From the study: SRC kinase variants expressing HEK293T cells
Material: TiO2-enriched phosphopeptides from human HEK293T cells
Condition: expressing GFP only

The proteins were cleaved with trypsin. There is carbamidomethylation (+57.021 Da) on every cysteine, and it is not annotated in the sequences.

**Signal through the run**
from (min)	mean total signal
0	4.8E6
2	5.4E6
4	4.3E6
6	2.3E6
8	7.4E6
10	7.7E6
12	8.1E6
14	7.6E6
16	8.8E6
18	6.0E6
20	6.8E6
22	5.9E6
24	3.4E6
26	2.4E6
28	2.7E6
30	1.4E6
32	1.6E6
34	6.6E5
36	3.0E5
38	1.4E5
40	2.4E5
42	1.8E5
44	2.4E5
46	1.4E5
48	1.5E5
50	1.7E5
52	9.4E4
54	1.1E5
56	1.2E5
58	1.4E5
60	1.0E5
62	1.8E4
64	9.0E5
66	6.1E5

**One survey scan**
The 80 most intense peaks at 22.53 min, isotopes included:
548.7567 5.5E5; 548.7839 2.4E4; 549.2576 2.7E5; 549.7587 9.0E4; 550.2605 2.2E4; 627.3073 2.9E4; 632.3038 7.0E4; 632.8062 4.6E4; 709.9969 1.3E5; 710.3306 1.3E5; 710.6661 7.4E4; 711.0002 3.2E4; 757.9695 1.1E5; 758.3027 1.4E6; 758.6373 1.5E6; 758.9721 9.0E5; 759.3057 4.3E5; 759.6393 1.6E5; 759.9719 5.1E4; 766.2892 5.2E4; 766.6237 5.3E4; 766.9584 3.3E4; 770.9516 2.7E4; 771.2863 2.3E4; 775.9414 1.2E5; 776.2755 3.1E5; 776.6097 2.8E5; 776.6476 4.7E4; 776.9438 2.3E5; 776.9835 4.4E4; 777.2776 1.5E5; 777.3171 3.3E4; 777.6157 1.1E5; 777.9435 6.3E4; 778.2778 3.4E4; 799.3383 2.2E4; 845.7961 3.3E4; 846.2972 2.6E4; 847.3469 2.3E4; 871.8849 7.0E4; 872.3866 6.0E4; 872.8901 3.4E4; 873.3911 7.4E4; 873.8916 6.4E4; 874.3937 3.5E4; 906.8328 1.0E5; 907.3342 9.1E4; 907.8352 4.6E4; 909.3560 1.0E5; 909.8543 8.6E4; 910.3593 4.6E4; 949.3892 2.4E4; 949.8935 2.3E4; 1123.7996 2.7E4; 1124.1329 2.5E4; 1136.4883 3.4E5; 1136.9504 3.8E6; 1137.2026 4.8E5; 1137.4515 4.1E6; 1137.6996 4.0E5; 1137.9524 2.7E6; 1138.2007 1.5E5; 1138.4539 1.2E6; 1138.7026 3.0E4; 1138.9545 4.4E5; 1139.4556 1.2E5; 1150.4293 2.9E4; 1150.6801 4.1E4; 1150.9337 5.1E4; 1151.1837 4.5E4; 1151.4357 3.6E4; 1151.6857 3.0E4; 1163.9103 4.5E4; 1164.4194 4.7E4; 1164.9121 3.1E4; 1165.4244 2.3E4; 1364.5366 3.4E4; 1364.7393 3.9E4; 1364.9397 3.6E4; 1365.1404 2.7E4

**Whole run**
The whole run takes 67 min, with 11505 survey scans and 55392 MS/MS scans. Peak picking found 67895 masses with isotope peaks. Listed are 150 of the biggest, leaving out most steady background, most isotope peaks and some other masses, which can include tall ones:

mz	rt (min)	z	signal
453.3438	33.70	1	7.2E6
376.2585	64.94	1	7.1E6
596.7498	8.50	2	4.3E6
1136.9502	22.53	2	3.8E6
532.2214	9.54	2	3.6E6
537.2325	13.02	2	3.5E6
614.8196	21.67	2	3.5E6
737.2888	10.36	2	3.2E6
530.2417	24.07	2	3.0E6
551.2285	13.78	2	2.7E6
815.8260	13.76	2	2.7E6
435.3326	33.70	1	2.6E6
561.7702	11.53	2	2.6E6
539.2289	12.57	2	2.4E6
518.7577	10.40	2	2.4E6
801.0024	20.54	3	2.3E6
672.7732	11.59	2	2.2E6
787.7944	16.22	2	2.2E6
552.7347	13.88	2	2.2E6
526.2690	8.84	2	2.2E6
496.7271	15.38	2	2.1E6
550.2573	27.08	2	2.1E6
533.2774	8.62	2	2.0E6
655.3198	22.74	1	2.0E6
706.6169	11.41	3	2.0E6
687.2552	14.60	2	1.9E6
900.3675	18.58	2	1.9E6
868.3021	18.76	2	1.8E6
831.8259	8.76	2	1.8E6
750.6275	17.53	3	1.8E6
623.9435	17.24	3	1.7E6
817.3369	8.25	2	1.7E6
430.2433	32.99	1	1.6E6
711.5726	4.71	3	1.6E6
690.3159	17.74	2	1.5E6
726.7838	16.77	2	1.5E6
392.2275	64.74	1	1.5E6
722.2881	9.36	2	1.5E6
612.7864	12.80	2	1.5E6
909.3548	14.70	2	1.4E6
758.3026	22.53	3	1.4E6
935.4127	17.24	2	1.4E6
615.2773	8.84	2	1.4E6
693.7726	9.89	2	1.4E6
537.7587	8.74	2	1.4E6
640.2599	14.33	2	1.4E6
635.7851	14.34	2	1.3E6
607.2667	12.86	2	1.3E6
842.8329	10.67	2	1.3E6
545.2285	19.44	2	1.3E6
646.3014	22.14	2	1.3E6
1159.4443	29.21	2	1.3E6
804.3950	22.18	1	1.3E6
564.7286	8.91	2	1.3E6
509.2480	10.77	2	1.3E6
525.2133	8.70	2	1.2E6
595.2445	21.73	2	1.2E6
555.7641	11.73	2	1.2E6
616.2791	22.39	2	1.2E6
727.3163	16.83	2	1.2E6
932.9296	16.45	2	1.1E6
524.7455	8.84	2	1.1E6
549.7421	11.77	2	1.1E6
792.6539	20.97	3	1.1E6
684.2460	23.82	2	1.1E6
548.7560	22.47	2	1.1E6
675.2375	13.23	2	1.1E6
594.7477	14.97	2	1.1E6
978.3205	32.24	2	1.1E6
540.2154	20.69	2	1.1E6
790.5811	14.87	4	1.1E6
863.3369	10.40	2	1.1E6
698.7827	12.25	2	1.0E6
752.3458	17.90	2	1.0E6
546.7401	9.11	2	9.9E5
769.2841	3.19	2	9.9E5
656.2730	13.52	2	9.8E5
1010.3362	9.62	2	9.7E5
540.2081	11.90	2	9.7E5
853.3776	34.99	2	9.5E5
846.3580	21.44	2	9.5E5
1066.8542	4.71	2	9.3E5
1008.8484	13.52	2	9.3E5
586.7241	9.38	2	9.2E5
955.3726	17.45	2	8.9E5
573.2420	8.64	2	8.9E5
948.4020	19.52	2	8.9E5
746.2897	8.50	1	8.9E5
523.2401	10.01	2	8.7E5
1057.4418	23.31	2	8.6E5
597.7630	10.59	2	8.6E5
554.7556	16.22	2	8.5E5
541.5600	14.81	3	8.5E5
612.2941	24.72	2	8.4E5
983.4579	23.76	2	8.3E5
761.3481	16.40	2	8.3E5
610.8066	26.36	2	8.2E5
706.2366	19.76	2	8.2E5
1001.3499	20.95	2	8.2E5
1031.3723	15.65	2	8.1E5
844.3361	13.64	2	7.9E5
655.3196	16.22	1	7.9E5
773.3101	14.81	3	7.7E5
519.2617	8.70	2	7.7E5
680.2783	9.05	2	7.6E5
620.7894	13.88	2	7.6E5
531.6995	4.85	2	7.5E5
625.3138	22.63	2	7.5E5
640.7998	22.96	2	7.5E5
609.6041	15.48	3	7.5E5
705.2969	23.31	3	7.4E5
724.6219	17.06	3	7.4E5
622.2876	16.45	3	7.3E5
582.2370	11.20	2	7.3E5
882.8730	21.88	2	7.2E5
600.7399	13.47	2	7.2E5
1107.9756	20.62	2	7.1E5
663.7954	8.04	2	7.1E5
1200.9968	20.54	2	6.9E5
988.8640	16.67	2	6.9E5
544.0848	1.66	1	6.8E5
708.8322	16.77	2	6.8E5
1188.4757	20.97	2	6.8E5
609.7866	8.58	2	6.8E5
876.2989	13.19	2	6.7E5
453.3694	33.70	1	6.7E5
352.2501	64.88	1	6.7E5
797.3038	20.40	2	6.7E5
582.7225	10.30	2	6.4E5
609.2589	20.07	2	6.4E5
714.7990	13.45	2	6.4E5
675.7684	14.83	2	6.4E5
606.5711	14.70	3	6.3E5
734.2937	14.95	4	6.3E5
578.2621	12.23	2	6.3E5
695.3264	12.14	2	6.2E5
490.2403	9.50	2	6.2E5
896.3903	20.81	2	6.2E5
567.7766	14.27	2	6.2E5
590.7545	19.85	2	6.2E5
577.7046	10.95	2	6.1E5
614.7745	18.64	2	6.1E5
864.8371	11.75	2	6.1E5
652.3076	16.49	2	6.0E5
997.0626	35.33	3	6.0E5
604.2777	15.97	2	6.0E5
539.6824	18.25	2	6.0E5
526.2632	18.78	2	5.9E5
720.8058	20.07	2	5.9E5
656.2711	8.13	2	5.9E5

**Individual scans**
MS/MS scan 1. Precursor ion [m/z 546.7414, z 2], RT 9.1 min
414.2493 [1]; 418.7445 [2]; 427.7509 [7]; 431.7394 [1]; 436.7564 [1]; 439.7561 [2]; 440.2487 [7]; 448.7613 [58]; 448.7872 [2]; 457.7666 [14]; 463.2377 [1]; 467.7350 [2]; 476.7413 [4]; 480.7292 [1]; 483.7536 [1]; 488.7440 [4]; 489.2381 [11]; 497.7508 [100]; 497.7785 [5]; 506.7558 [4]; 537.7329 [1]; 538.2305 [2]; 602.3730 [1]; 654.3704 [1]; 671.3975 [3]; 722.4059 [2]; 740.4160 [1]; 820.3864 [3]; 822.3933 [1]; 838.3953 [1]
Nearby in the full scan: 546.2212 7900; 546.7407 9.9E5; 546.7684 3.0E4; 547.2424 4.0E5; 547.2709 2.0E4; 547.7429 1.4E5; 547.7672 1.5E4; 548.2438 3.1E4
Peptide call: S[Phospho]RS[Phospho]ASLRR
Estimated confidence: highly likely
Alternatives: S[Phospho]RSAS[Phospho]LRR - less likely
Source protein: Serine/arginine-rich splicing factor 7 (SRSF7, Q16629)
Fragment ions, taking the likeliest candidate:
  497.75 precursor-H3PO4²⁺
  820.39 b7-H3PO4
  671.40 y6-H3PO4
  538.23 precursor-NH3²⁺
  602.37 y5
  414.25 y7-H3PO4²⁺
  463.24 y7²⁺
  537.73 precursor-H2O²⁺

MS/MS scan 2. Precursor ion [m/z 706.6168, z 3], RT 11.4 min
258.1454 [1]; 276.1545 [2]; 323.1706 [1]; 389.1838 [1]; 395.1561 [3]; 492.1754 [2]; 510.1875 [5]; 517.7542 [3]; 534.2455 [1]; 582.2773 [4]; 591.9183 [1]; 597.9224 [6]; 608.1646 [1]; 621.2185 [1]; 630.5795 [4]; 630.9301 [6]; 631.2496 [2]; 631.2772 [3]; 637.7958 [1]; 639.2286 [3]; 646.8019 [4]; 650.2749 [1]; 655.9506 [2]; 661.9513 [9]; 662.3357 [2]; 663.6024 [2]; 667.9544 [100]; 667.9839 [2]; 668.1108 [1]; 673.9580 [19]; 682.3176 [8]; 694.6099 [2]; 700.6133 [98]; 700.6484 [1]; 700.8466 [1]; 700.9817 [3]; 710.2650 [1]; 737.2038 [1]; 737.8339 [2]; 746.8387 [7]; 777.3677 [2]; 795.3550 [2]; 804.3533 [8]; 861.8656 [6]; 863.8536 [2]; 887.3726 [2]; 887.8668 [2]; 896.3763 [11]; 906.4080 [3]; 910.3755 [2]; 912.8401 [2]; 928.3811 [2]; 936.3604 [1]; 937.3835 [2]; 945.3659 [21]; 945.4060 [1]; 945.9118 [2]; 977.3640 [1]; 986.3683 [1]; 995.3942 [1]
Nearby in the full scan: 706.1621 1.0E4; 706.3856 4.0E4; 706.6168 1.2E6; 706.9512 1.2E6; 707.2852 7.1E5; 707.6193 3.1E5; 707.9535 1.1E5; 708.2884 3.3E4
Peptide call: EVS[Phospho]DDEAEEKEDKEEEK
Estimated confidence: almost certain
Source protein: Heat shock protein HSP 90-alpha (HSP90AA1, P07900)
Fragment ions:
  700.61 precursor-H2O³⁺
  945.37 y15²⁺
  673.96 precursor-H3PO4³⁺
  896.38 y15-H3PO4²⁺
  804.35 y13²⁺
  682.32 y11²⁺
  746.84 y12²⁺
  861.87 y14²⁺
  646.80 y10²⁺
  582.28 y9²⁺
  630.58 y15³⁺
  517.75 y8²⁺
  906.41 y7
  777.37 y6
  912.84 b15-H2O²⁺
  663.60 y16³⁺
  737.83 y12-H2O²⁺
  662.34 y5
  945.91 y16-H3PO4²⁺
  276.15 y2
  937.38 b16-H3PO4²⁺
  534.25 y4
  737.20 b6-H2O
  389.18 y6²⁺
  637.80 y10-H2O²⁺
  608.16 b5-H2O
  986.37 b16²⁺
  936.36 y15-H2O²⁺
  977.36 b16-H2O²⁺
  258.15 y2-H2O

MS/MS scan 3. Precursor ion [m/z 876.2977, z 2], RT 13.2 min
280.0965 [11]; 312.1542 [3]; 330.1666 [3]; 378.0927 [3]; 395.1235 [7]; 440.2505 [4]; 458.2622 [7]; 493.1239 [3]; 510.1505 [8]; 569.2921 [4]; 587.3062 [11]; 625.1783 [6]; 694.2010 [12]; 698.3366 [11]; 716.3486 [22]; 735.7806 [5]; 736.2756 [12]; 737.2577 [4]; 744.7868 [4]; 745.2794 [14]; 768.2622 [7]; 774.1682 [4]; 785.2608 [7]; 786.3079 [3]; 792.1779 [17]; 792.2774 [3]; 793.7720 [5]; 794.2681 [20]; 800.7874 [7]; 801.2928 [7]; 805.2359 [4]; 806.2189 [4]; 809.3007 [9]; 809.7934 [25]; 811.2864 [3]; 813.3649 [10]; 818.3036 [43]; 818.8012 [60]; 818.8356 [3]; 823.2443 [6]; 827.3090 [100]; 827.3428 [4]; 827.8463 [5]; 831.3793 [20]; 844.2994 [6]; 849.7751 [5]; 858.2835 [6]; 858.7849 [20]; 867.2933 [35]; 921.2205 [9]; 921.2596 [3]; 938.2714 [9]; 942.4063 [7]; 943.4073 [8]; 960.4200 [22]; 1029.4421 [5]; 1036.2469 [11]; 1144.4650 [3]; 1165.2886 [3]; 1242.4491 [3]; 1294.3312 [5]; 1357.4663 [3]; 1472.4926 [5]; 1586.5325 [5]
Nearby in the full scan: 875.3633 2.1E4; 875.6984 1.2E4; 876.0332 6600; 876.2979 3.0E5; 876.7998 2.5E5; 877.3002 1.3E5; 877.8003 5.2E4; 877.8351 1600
Peptide call: ESLKEEDES[Phospho]DDDNM[Oxidation]
Estimated confidence: almost certain
Source protein: Proteasome subunit alpha type-3 (PSMA3, P25788)
Fragment ions:
  827.31 precursor-H3PO4²⁺
  867.29 precursor-H2O²⁺
  960.42 b8
  716.35 b6
  831.38 b7
  792.18 y6
  694.20 y6-H3PO4
  280.10 y2
  1036.25 y8
  587.31 b5
  698.34 b6-H2O
  813.36 b7-H2O
  921.22 y7
  938.27 y8-H3PO4
  510.15 y4
  943.41 b8-H2O M+1
  785.26 b13-NH3²⁺
  768.26 y12²⁺
  458.26 b4
  942.41 b8-H2O
  395.12 y3
  823.24 y7-H3PO4
  625.18 y5
  844.30 precursor-CH4SO²⁺
  1472.49 b12
  793.77 b13²⁺
  1586.53 b13
  1029.44 b9-H3PO4
  1294.33 y10
  440.25 b4-H2O
  569.29 b5-H2O
  744.79 b13-H3PO4²⁺
  774.17 y6-H2O
  312.15 b3-H2O
  1242.45 b10
  493.12 y4-NH3
  1165.29 y9
  1144.47 b10-H3PO4
  330.17 b3
  1357.47 b11

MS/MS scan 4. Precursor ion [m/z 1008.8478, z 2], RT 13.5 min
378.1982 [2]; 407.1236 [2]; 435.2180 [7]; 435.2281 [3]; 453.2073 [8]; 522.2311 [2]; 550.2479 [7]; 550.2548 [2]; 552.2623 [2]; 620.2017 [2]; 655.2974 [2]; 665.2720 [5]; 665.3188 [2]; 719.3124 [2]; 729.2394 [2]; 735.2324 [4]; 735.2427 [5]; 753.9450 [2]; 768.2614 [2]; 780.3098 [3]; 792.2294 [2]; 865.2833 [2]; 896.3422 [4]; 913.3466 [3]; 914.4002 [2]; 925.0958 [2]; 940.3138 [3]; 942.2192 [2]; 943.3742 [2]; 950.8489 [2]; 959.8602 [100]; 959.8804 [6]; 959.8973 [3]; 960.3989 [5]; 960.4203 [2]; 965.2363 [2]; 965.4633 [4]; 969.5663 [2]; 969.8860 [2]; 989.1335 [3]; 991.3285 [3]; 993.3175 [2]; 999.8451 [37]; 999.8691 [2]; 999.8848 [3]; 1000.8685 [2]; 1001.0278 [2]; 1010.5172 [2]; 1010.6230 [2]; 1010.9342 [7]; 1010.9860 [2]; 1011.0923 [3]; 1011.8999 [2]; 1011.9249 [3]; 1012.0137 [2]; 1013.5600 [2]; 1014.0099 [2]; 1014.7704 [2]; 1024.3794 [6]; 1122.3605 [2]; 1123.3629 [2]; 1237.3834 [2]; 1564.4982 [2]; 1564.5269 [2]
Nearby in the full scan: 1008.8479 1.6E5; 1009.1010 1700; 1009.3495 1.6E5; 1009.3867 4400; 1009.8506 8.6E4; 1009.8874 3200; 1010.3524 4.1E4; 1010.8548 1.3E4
Peptide call: HSLDS[Phospho]DEEEDDDDGGSSK
Estimated confidence: almost certain
Source protein: CD2 antigen cytoplasmic tail-binding protein 2 (CD2BP2, O95400)
Fragment ions:
  959.86 precursor-H3PO4²⁺
  999.85 precursor-H2O²⁺
  453.21 b4
  550.25 y6
  435.22 y5
  1024.38 y10
  665.27 y7
  735.23 b6
  940.31 y17²⁺
  780.31 y8
  993.32 b8
  1123.36 b9 M+1
  620.20 b5
  378.20 y4
  1122.36 b9
  522.23 b5-H3PO4
  1564.50 y14
  1237.38 b10

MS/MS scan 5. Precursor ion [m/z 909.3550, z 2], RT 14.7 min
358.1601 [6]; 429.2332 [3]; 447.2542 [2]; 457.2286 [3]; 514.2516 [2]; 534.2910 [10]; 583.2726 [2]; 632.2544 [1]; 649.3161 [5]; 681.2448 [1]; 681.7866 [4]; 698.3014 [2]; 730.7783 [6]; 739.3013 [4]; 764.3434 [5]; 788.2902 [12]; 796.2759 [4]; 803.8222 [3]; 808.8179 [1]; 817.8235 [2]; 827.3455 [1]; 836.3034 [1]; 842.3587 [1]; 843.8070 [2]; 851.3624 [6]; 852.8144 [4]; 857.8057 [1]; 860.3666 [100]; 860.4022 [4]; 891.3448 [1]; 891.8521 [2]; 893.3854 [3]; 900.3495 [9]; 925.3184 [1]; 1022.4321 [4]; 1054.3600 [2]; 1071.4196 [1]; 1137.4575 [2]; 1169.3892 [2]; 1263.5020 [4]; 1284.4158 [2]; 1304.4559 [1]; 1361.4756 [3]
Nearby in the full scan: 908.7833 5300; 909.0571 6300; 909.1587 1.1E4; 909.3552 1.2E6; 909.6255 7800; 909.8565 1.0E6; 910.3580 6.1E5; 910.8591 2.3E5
Peptide call: IEDVGS[Phospho]DEEDDSGKDK
Estimated confidence: almost certain
Source protein: Heat shock protein HSP 90-beta (HSP90AB1, P08238) (or a close relative)
Fragment ions:
  860.37 precursor-H3PO4²⁺
  788.29 y14²⁺
  534.29 y5
  900.35 precursor-H2O²⁺
  358.16 b3
  730.78 y13²⁺
  649.32 y6
  764.34 y7
  1263.50 y12-H3PO4
  739.30 y14-H3PO4²⁺
  681.79 y13-H3PO4²⁺
  796.28 b7
  852.81 y15²⁺
  1022.43 y9
  457.23 b4
  893.39 y8
  429.23 a4
  803.82 y15-H3PO4²⁺
  1361.48 y12
  1284.42 b11
  447.25 y4
  583.27 b6-H3PO4
  1169.39 b10
  1054.36 b9
  1137.46 y10
  514.25 b5
  698.30 b7-H3PO4
  843.81 y15-H2O²⁺
  632.25 y12-H3PO4²⁺
  836.30 b15²⁺
  827.35 b8-H3PO4
  1304.46 y11
  925.32 b8
  681.24 b6
  1071.42 b10-H3PO4

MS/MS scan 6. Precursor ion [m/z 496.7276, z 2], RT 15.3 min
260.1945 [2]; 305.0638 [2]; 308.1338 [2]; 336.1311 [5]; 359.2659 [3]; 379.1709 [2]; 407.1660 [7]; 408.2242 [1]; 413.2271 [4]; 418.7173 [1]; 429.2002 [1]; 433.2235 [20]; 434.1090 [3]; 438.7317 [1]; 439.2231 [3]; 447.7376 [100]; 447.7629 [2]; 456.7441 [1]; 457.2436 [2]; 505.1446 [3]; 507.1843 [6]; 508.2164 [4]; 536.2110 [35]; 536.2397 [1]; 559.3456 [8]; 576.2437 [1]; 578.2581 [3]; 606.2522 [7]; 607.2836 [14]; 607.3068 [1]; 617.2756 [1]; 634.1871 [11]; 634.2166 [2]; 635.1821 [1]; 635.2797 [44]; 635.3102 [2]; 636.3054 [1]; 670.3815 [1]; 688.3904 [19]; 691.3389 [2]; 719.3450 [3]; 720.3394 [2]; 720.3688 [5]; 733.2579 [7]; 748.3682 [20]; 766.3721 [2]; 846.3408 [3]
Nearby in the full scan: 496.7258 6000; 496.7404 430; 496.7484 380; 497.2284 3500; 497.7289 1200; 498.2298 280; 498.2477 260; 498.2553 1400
Peptide call: S[Phospho]HEAEVLK
Estimated confidence: almost certain
Source protein: Stathmin (STMN1, P16949)
Fragment ions:
  447.74 precursor-H3PO4²⁺
  635.28 b6-H3PO4
  536.21 b5-H3PO4
  748.37 b7-H3PO4
  688.39 y6
  634.19 b5
  559.35 y5
  733.26 b6
  407.17 b4-H3PO4
  336.13 b3-H3PO4
  413.23 y7²⁺
  505.14 b4
  359.27 y3
  846.34 b7
  434.11 b3
  260.19 y2
  305.06 b2
  670.38 y6-H2O
  429.20 internal-EAEV

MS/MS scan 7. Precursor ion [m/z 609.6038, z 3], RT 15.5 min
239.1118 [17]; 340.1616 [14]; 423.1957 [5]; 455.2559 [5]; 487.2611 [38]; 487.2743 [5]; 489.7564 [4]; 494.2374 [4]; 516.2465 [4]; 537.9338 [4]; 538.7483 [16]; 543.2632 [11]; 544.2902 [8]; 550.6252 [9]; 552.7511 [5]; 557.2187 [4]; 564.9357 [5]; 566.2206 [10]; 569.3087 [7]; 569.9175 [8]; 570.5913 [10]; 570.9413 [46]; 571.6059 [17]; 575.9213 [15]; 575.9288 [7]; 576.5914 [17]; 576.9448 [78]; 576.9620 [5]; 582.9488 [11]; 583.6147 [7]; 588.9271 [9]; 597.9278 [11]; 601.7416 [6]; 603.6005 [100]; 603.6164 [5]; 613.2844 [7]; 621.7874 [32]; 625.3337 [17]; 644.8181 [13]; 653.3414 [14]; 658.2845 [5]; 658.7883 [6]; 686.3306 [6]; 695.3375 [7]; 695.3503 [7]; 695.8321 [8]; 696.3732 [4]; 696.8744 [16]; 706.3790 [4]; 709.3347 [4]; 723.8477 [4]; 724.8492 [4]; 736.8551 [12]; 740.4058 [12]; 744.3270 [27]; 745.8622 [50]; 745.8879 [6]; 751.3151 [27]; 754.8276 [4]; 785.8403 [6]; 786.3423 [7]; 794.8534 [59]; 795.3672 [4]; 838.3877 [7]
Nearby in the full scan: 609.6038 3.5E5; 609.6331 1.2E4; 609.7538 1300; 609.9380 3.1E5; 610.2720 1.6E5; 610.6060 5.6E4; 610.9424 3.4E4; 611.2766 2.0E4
Peptide call: THTTALAGRS[Phospho]PS[Phospho]PASGR
Estimated confidence: almost certain
Source protein: Serine/arginine repetitive matrix protein 2 (SRRM2, Q9UQ35)
Fragment ions:
  603.60 precursor-H2O³⁺
  576.94 precursor-H3PO4³⁺
  794.85 y15²⁺
  745.86 y15-H3PO4²⁺
  487.26 y5
  621.79 b12-H3PO4²⁺
  744.33 y14²⁺
  751.32 y7
  239.11 b2
  625.33 b6
  538.75 b10²⁺
  575.92 y16³⁺
  340.16 b3
  653.34 y7-H3PO4
  644.82 y13-H3PO4²⁺
  566.22 y10²⁺
  695.34 y14-H3PO4²⁺
  786.34 y15-NH3²⁺
  785.84 y15-H2O²⁺
  658.79 y12²⁺ M+1
  601.74 y11²⁺
  455.26 b9²⁺
  552.75 y11-H3PO4²⁺
  658.28 y12²⁺
  423.20 b4-H2O
  557.22 y10-H2O²⁺
  696.37 b7
  754.83 b14²⁺
  489.76 b10-H3PO4²⁺
  494.24 b5-H2O

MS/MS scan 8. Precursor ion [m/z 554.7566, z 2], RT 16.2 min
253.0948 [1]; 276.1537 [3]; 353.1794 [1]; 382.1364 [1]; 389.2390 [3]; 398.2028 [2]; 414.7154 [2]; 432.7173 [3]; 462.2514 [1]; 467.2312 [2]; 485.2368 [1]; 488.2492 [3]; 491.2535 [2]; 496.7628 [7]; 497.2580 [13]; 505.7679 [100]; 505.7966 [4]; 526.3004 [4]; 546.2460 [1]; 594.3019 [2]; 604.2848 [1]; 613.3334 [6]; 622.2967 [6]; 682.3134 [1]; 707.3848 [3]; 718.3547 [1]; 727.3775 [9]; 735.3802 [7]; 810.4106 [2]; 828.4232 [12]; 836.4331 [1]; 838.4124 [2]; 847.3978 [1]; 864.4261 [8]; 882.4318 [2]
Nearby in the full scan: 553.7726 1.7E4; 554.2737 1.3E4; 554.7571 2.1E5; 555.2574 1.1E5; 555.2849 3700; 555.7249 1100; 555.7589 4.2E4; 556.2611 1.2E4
Peptide call: S[Phospho]LTNSHLEK
Estimated confidence: almost certain
Source protein: Sodium-coupled neutral amino acid symporter 1 (SLC38A1, Q9H2H9)
Fragment ions:
  505.77 precursor-H3PO4²⁺
  828.42 y7
  727.38 y6
  864.43 b8-H3PO4
  735.38 b7-H3PO4
  613.33 y5
  622.30 b6-H3PO4
  526.30 y4
  389.24 y3
  276.15 y2
  432.72 b8-H3PO4²⁺
  414.72 y7²⁺
  810.41 y7-H2O
  398.20 b4-H3PO4
  546.25 precursor-NH3²⁺
  253.09 a2
  485.24 b5-H3PO4
  382.14 b3
  462.25 y8-H2O²⁺

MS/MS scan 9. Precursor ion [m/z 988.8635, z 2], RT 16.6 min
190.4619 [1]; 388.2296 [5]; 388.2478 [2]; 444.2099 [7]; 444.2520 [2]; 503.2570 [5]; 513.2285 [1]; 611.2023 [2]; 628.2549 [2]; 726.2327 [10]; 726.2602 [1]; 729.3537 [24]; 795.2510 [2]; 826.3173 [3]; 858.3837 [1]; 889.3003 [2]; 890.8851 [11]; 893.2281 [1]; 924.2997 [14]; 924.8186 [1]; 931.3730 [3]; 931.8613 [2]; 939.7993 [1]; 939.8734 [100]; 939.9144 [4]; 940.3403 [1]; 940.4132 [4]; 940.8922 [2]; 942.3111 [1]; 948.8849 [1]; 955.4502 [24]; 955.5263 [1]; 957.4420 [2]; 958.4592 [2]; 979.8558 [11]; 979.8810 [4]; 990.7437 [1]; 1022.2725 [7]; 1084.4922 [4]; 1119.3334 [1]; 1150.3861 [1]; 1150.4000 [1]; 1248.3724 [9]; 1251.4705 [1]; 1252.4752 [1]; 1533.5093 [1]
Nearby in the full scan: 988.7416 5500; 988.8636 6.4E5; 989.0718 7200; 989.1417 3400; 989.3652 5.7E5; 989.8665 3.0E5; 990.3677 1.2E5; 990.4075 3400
Peptide call: KAEDS[Phospho]DS[Phospho]EPEPEDNVR
Estimated confidence: almost certain
Source protein: 5'-3' exoribonuclease 2 (XRN2, Q9H0D6)
Fragment ions:
  939.87 precursor-H3PO4²⁺
  729.35 y6
  955.45 y8
  924.30 b8-H3PO4
  979.86 precursor-H2O²⁺
  726.23 b6
  1248.37 b10
  444.21 b4
  1022.27 b8
  388.23 y3
  503.26 y4
  1084.49 y9
  611.20 b5
  795.25 b13²⁺
  889.30 y14²⁺
  628.25 b6-H3PO4
  924.82 y15²⁺
  1252.48 y10 M+1
  1251.47 y10
  1150.40 b10-H3PO4
  513.23 b5-H3PO4
  1119.33 b9
  858.38 y7
  1533.51 y12
  893.23 b7

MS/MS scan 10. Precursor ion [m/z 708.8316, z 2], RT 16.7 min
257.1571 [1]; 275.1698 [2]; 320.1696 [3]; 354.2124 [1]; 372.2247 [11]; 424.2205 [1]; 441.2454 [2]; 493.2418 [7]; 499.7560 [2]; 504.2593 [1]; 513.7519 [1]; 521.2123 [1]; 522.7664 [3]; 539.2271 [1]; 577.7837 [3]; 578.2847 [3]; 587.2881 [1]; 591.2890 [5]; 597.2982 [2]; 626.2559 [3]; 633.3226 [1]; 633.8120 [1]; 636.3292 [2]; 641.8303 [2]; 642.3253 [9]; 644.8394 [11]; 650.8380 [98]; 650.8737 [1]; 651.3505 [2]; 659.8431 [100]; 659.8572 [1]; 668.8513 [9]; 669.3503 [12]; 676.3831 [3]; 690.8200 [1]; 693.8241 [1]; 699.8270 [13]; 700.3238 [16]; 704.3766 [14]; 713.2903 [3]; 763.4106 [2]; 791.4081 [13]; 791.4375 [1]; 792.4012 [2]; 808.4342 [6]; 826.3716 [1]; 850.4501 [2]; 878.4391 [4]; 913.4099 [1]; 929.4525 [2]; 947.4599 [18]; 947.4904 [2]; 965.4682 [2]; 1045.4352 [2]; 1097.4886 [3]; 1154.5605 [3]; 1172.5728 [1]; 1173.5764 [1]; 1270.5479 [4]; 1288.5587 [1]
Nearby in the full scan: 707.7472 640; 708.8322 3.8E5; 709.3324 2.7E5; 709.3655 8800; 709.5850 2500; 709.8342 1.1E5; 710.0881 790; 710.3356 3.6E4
Peptide call: RYPSSISSS[Phospho]PQK
Estimated confidence: almost certain
Source protein: Ubiquitin-associated protein 2-like (UBAP2L, Q14157)
Fragment ions:
  659.84 precursor-H3PO4²⁺
  947.46 b9-H3PO4
  700.32 precursor-NH3²⁺
  704.38 b6
  699.83 precursor-H2O²⁺
  791.41 b7
  372.22 y3
  591.29 b5
  878.44 b8
  1270.55 b11
  1097.49 y10
  713.29 y6
  676.38 a6
  320.17 b2
  626.26 y5
  522.77 b10-H3PO4²⁺
  1045.44 b9
  763.41 a7
  441.25 y4-H3PO4
  275.17 y2
  504.26 b4
  354.21 y3-H2O
  521.21 y4-H2O
  826.37 y7
  1173.58 b11-H3PO4 M+1
  1172.57 b11-H3PO4
  913.41 y8
  539.23 y4

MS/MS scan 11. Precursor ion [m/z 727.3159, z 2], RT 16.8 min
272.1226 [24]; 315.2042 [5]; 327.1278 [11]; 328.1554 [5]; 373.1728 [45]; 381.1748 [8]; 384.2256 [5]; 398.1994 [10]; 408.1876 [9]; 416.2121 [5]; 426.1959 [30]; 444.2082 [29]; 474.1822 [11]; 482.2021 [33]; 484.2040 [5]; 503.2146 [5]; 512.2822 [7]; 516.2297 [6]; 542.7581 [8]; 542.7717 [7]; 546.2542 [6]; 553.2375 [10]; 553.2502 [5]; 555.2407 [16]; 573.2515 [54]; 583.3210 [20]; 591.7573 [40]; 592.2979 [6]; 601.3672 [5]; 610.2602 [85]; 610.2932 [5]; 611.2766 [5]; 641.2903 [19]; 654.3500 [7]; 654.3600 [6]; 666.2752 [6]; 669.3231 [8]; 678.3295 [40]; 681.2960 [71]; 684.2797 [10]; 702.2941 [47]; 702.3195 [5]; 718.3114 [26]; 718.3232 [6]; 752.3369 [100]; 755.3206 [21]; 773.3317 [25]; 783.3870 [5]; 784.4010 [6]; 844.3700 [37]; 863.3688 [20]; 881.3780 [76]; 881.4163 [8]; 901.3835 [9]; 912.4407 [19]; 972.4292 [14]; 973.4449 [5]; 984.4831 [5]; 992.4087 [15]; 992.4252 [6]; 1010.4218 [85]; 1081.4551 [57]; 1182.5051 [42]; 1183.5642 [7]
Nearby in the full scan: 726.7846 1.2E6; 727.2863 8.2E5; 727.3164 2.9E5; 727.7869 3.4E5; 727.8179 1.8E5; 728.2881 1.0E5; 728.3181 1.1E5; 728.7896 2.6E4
Peptide call: GDVTAEEAAGAS[Phospho]PAK
Estimated confidence: almost certain
Source protein: MARCKS-related protein (MARCKSL1, P49006)
Fragment ions:
  752.34 y8
  610.26 y6
  1010.42 y10
  881.38 y9
  681.30 y7
  1081.46 y11
  573.25 b6
  702.29 b7
  373.17 b4
  1182.51 y12
  591.76 y12²⁺
  678.33 precursor-H3PO4²⁺
  844.37 b9
  482.20 y4
  426.20 b5-H2O
  444.21 b5
  718.31 precursor-H2O²⁺
  773.33 b8
  272.12 b3
  755.32 b8-H2O
  583.32 y7-H3PO4
  863.37 y9-H2O
  912.44 y10-H3PO4
  641.29 y13²⁺
  555.24 b6-H2O
  992.41 y10-H2O
  972.43 b11
  684.28 b7-H2O
  553.24 y5
  901.38 b10
  512.28 y6-H3PO4
  542.77 y12-H3PO4²⁺
  592.30 y13-H3PO4²⁺
  654.36 y8-H3PO4
  384.23 y4-H3PO4
  315.20 y3
  416.21 a5

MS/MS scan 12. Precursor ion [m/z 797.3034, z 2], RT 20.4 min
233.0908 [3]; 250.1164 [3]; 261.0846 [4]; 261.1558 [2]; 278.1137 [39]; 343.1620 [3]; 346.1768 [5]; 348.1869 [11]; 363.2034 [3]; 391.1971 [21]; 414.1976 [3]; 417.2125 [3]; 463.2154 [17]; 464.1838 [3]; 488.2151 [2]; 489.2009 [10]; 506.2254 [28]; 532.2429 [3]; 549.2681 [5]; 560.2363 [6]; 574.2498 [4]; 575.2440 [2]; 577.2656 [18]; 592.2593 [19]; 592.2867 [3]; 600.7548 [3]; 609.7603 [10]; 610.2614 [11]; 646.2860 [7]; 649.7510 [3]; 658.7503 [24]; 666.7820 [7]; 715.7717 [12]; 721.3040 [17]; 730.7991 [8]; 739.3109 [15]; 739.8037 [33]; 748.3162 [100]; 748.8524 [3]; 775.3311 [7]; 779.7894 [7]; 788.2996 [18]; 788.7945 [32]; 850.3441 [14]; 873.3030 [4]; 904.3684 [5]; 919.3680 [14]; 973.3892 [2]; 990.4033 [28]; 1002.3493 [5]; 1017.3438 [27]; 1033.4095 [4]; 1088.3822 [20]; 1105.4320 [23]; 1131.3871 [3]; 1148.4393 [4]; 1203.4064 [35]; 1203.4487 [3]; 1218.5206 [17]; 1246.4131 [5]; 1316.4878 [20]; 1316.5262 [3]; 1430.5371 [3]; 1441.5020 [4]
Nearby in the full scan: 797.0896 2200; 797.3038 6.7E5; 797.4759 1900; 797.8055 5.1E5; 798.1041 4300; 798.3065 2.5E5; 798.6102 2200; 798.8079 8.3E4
Peptide call: YNLDAS[Phospho]EEEDSNK
Estimated confidence: almost certain
Source protein: Zinc finger Ran-binding domain-containing protein 2 (ZRANB2, O95218)
Fragment ions:
  748.32 precursor-H3PO4²⁺
  278.11 b2
  1203.41 y10
  788.79 precursor-NH3²⁺
  506.23 b4
  990.40 y9-H3PO4
  1017.34 y8
  658.75 y11²⁺
  1105.43 y10-H3PO4
  391.20 b3
  1088.38 y9
  1316.49 y11
  592.26 y5
  788.30 precursor-H2O²⁺
  577.27 b5
  721.30 y6
  463.22 y4
  1218.52 y11-H3PO4
  850.34 y7
  919.37 y8-H3PO4
  715.77 y12²⁺
  348.19 y3
  610.26 y11-H3PO4²⁺ M+1
  489.20 b4-NH3
  609.76 y11-H3PO4²⁺
  775.33 b7-H3PO4
  646.29 b6-H3PO4
  666.78 y12-H3PO4²⁺
  560.24 b5-NH3
  549.27 a5
  1246.41 b10
  904.37 b8-H3PO4
  1002.35 b8
  873.30 b7
  1033.41 b9-H3PO4
  574.25 y5-H2O
  1148.44 b10-H3PO4
  261.08 b2-NH3
  1131.39 b9
  343.16 internal-NLD
  649.75 y11-H2O²⁺
  414.20 internal-NLDA
  363.20 a3
  1430.54 y12
  250.12 a2
  488.22 b4-H2O
  261.16 y2

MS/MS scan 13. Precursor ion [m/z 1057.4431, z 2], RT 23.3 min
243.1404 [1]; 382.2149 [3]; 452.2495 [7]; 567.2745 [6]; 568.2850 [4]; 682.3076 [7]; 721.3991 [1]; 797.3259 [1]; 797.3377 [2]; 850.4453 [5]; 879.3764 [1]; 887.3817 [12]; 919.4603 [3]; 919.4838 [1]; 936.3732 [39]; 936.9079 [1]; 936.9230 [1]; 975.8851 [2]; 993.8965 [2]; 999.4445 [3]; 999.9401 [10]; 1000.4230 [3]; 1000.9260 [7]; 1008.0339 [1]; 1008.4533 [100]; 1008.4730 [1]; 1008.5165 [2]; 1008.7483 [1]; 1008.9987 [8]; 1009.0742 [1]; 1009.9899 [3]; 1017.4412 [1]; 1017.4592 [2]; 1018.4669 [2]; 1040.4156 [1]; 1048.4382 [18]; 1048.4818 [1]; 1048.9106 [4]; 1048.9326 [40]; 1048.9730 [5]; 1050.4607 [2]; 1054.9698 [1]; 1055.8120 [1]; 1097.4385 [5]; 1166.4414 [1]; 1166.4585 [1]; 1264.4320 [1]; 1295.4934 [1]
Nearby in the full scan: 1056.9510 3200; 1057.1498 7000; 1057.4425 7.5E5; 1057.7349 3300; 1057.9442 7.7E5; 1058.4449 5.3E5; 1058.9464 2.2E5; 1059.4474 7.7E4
Peptide call: NKPGPNIES[Phospho]GNEDDDASFK
Estimated confidence: almost certain
Source protein: Eukaryotic translation initiation factor 5B (EIF5B, O60841)
Fragment ions:
  1008.45 precursor-H3PO4²⁺
  1048.93 precursor-NH3²⁺
  936.37 y17²⁺
  1048.44 precursor-H2O²⁺
  887.38 y17-H3PO4²⁺
  1000.93 y18²⁺ M+1
  452.25 y4
  682.31 y6
  567.27 y5
  850.45 b8
  1097.44 y10
  919.46 b9-H3PO4
  1000.42 y18²⁺
  999.44 b9-H2O
  975.89 b18-NH3²⁺
  1040.42 y9
  1295.49 y12-H3PO4
  1264.43 y11
  1017.44 b9
  243.14 b2
  721.40 b7
  797.33 y7
  1166.46 y11-H3PO4

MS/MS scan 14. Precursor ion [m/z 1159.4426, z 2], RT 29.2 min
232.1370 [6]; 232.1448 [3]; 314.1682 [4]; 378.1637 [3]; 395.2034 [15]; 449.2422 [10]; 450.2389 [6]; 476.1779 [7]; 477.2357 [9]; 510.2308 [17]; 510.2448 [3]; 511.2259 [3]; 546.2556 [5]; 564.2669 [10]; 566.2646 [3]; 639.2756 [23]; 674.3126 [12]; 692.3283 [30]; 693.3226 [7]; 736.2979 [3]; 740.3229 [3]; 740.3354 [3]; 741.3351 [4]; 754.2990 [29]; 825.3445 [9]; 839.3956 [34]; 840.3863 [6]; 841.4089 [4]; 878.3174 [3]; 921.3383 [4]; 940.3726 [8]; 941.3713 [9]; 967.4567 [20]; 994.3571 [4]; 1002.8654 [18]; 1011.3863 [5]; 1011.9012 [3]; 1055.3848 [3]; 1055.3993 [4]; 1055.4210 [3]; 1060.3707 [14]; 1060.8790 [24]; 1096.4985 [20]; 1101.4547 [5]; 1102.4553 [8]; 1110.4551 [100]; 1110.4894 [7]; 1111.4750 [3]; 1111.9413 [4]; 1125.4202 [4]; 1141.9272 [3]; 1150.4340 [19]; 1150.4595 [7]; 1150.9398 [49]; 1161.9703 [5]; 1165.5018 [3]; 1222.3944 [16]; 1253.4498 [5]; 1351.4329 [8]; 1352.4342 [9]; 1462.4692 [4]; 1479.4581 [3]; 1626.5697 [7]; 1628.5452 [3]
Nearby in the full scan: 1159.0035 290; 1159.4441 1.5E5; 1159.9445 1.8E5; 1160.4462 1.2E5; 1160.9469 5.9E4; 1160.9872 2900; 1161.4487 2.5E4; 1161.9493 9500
Peptide call: VVDYSQFQES[Phospho]DDADEDYGR
Estimated confidence: almost certain
Source protein: Nuclear ubiquitous casein and cyclin-dependent kinase substrate 1 (NUCKS1, Q9H1E3)
Fragment ions:
  1110.46 precursor-H3PO4²⁺
  1150.94 precursor-NH3²⁺
  839.40 b7
  692.33 b6
  754.30 y6
  1060.88 y17²⁺ M+1
  639.28 y5
  1096.50 b9
  967.46 b8
  1150.43 precursor-H2O²⁺
  1002.87 y16²⁺
  510.23 y4
  1222.39 y10
  395.20 y3
  1060.37 y17²⁺
  674.31 b6-H2O
  564.27 b5
  449.24 a4
  477.24 b4
  825.34 y7
  1352.43 y11 M+1
  941.37 y8 M+1
  940.37 y8
  1351.43 y11
  1626.57 y13
  232.14 y2
  546.26 b5-H2O
  1011.39 y17-H3PO4²⁺
  1253.45 y11-H3PO4
  1462.47 y12-NH3
  921.34 y15²⁺
  314.17 b3
  994.36 y16-NH3²⁺
  1055.38 y9
  1165.50 b10-H3PO4
  736.30 y6-H2O

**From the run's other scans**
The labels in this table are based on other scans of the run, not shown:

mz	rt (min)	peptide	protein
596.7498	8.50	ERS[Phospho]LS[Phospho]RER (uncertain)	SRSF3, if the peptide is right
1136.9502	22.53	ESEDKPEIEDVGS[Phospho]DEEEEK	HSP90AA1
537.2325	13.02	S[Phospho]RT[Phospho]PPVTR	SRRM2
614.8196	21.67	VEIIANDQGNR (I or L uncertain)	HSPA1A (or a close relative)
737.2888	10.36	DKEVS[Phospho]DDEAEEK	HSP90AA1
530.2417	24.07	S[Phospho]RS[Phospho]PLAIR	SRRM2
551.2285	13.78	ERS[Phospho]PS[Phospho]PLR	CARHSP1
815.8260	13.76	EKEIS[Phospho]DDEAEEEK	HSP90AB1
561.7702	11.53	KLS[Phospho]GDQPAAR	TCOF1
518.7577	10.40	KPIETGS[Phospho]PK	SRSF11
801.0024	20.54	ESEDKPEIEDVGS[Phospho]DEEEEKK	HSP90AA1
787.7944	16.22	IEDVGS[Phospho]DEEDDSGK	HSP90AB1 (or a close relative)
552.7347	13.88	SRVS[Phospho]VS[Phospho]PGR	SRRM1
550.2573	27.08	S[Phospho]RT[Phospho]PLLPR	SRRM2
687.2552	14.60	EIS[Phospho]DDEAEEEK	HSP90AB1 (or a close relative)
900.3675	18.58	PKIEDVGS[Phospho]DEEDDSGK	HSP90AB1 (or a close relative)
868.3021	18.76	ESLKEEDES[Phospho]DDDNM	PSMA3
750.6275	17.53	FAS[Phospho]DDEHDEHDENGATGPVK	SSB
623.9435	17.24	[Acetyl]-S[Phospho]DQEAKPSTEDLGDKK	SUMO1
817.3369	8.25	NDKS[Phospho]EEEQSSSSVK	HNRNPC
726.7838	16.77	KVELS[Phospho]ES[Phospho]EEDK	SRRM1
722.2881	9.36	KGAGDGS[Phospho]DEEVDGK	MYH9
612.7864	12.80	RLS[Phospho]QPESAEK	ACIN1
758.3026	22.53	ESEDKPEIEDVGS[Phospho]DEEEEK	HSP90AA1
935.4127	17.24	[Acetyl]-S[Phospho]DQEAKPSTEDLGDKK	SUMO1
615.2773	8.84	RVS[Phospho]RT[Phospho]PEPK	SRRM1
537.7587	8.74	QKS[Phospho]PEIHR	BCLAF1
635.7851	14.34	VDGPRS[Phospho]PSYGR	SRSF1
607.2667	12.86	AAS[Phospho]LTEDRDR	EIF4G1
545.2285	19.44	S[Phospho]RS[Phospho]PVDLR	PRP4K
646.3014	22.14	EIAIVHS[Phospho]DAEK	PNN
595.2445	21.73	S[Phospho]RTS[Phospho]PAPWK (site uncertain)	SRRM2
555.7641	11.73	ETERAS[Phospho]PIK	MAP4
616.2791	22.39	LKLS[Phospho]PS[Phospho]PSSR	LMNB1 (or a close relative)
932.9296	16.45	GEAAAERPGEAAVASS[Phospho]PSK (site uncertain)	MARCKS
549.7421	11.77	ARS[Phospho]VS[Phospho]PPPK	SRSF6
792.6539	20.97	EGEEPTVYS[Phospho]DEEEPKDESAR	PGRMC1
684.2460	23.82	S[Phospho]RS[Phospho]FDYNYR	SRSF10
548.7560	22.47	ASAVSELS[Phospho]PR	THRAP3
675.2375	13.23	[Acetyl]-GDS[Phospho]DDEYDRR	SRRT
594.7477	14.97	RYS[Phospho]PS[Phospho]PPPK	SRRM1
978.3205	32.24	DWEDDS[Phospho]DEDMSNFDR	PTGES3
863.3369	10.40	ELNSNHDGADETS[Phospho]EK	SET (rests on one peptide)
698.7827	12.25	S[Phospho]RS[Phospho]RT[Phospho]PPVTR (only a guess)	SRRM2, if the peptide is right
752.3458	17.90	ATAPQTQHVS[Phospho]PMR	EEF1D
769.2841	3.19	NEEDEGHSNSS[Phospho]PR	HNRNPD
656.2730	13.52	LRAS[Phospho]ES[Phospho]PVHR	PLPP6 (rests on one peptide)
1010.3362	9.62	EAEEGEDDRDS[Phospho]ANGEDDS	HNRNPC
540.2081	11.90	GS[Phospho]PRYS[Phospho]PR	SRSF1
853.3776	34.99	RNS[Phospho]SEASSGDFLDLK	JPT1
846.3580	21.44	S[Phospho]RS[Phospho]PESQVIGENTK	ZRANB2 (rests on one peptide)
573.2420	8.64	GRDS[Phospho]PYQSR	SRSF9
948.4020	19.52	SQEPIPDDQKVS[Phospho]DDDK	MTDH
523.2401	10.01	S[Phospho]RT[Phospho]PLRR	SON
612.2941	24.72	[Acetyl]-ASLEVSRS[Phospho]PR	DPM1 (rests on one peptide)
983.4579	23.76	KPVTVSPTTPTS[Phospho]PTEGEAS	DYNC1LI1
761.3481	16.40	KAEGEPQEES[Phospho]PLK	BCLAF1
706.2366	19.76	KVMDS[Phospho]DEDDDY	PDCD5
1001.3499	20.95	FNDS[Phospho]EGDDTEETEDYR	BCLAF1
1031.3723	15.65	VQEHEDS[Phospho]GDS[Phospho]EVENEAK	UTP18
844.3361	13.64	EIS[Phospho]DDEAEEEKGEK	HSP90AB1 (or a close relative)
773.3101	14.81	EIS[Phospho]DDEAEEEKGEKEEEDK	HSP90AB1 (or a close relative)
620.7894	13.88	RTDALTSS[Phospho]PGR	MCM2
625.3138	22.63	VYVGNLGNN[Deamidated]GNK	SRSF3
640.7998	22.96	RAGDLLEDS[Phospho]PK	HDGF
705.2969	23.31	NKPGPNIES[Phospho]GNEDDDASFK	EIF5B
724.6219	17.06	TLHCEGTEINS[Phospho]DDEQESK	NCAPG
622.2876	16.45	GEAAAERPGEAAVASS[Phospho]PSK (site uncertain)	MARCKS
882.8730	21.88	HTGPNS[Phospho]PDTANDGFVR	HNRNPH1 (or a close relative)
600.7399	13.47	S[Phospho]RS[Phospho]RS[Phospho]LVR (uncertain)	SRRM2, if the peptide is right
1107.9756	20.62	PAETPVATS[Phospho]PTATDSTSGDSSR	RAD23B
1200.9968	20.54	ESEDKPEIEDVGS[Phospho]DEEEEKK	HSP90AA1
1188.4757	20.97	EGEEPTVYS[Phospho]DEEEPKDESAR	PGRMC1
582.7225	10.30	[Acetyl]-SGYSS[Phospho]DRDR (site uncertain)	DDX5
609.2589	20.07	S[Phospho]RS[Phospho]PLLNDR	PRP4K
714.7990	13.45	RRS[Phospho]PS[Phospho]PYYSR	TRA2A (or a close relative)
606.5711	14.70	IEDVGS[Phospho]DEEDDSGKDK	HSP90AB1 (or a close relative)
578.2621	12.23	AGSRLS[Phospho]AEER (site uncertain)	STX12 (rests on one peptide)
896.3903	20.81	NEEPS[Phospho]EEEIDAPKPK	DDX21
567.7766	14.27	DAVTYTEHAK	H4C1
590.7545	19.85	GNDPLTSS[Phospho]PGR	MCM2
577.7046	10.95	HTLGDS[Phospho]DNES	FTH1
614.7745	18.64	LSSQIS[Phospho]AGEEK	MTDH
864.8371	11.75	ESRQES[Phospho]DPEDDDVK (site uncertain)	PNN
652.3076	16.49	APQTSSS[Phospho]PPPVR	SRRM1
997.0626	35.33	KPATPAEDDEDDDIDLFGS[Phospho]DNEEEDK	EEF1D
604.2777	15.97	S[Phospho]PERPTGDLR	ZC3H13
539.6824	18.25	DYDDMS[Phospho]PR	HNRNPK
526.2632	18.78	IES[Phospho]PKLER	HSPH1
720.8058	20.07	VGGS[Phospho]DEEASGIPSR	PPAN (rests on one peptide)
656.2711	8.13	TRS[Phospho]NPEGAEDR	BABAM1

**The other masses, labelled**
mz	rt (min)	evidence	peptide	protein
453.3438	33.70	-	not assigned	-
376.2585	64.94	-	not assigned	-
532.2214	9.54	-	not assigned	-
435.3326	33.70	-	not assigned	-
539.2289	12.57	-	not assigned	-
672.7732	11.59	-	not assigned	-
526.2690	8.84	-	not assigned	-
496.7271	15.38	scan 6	S[Phospho]HEAEVLK	STMN1
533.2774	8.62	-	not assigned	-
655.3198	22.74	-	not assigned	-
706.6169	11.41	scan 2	EVS[Phospho]DDEAEEKEDKEEEK	HSP90AA1
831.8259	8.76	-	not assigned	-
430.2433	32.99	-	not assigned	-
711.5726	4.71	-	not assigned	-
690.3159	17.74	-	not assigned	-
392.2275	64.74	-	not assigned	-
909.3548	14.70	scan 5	IEDVGS[Phospho]DEEDDSGKDK	HSP90AB1 (or a close relative)
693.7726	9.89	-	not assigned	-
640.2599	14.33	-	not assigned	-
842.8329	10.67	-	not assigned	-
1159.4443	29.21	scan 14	VVDYSQFQES[Phospho]DDADEDYGR	NUCKS1
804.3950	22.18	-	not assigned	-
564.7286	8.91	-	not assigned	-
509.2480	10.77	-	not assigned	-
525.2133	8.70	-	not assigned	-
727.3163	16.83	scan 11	GDVTAEEAAGAS[Phospho]PAK	MARCKSL1
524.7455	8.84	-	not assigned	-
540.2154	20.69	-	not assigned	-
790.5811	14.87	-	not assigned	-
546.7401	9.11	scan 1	S[Phospho]RS[Phospho]ASLRR (site uncertain)	SRSF7
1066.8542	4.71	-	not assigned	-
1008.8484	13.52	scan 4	HSLDS[Phospho]DEEEDDDDGGSSK	CD2BP2
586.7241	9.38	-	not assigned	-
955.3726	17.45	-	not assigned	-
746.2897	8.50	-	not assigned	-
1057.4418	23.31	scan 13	NKPGPNIES[Phospho]GNEDDDASFK	EIF5B
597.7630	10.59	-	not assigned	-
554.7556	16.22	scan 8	S[Phospho]LTNSHLEK	SLC38A1
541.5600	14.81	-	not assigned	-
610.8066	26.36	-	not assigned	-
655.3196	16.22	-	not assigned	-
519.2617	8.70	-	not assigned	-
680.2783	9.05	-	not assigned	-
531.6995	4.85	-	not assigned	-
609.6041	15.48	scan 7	THTTALAGRS[Phospho]PS[Phospho]PASGR	SRRM2
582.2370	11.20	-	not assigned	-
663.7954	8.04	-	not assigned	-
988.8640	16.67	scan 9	KAEDS[Phospho]DS[Phospho]EPEPEDNVR	XRN2
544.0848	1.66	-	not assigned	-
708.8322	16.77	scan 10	RYPSSISSS[Phospho]PQK	UBAP2L
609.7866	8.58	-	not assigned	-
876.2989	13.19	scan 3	ESLKEEDES[Phospho]DDDNM[Oxidation]	PSMA3
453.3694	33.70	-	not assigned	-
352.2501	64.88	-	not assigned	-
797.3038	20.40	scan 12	YNLDAS[Phospho]EEEDSNK	ZRANB2
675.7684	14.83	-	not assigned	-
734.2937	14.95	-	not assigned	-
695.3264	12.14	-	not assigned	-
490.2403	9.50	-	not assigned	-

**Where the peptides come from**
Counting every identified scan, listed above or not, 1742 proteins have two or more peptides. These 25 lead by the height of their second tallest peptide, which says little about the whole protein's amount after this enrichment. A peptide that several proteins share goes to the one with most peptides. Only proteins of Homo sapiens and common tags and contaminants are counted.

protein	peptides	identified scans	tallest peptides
Heat shock protein HSP 90-alpha (HSP90AA1, P07900)	54	177	3.8E6 3.2E6 2.3E6
Serine/arginine repetitive matrix protein 2 (SRRM2, Q9UQ35)	119	525	3.5E6 3.0E6 2.1E6
Heat shock protein HSP 90-beta (HSP90AB1, P08238)	25	120	2.7E6 2.2E6 1.9E6
Serine/arginine repetitive matrix protein 1 (SRRM1, Q8IYB3)	53	245	2.2E6 1.5E6 1.4E6
Apoptotic chromatin condensation inducer in the nucleus (ACIN1, Q9UKV3)	18	45	1.5E6 1.5E6 5.9E5
Bcl-2-associated transcription factor 1 (BCLAF1, Q9NYF8)	25	61	1.7E6 1.4E6 1.0E6
Calnexin (CANX, P27824)	8	113	2.1E6 1.2E6 7.5E5
Heterogeneous nuclear ribonucleoproteins C1/C2 (HNRNPC, P07910)	14	53	1.7E6 9.7E5 1.9E5
Serine/arginine-rich splicing factor 1 (SRSF1, Q07955)	8	23	1.3E6 9.7E5 3.0E4
Eukaryotic translation initiation factor 5B (EIF5B, O60841)	18	50	1.1E6 8.6E5 4.0E5
DNA replication licensing factor MCM2 (MCM2, P49736)	10	47	7.9E5 7.6E5 6.2E5
Serine/arginine-rich splicing factor 3 (SRSF3, P84103)	4	12	4.3E6 7.5E5 2.9E4
Zinc finger Ran-binding domain-containing protein 2 (ZRANB2, O95218)	9	32	7.0E5 6.7E5 2.2E5
Serine/threonine-protein kinase PRP4 homolog (PRP4K, Q13523)	13	28	1.3E6 6.4E5 3.6E5
Protein LYRIC (MTDH, Q86UE4)	11	31	8.9E5 6.1E5 6.2E4
Pinin (PNN, Q9H307)	10	28	1.3E6 6.1E5 3.8E5
Elongation factor 1-delta (EEF1D, P29692)	16	66	1.0E6 6.0E5 2.0E4
Nuclear ubiquitous casein and cyclin-dependent kinase substrate 1 (NUCKS1, Q9H1E3)	21	119	1.3E6 5.8E5 5.2E5
5'-3' exoribonuclease 2 (XRN2, Q9H0D6)	6	21	6.9E5 5.4E5 2.0E5
Treacle protein (TCOF1, Q13428)	19	57	2.6E6 5.3E5 3.8E5
Hepatoma-derived growth factor (HDGF, P51858)	9	28	7.5E5 5.1E5 3.9E4
Serine/arginine-rich splicing factor 7 (SRSF7, Q16629)	5	15	9.9E5 5.0E5 7.2E4
Nucleolar RNA helicase 2 (DDX21, Q9NR30)	13	45	6.2E5 4.0E5 2.2E5
Transformer-2 protein homolog alpha (TRA2A, Q13595)	7	25	6.4E5 3.9E5 3.4E5
Serine/arginine-rich splicing factor 11 (SRSF11, Q05519)	5	26	2.4E6 3.7E5 2.1E5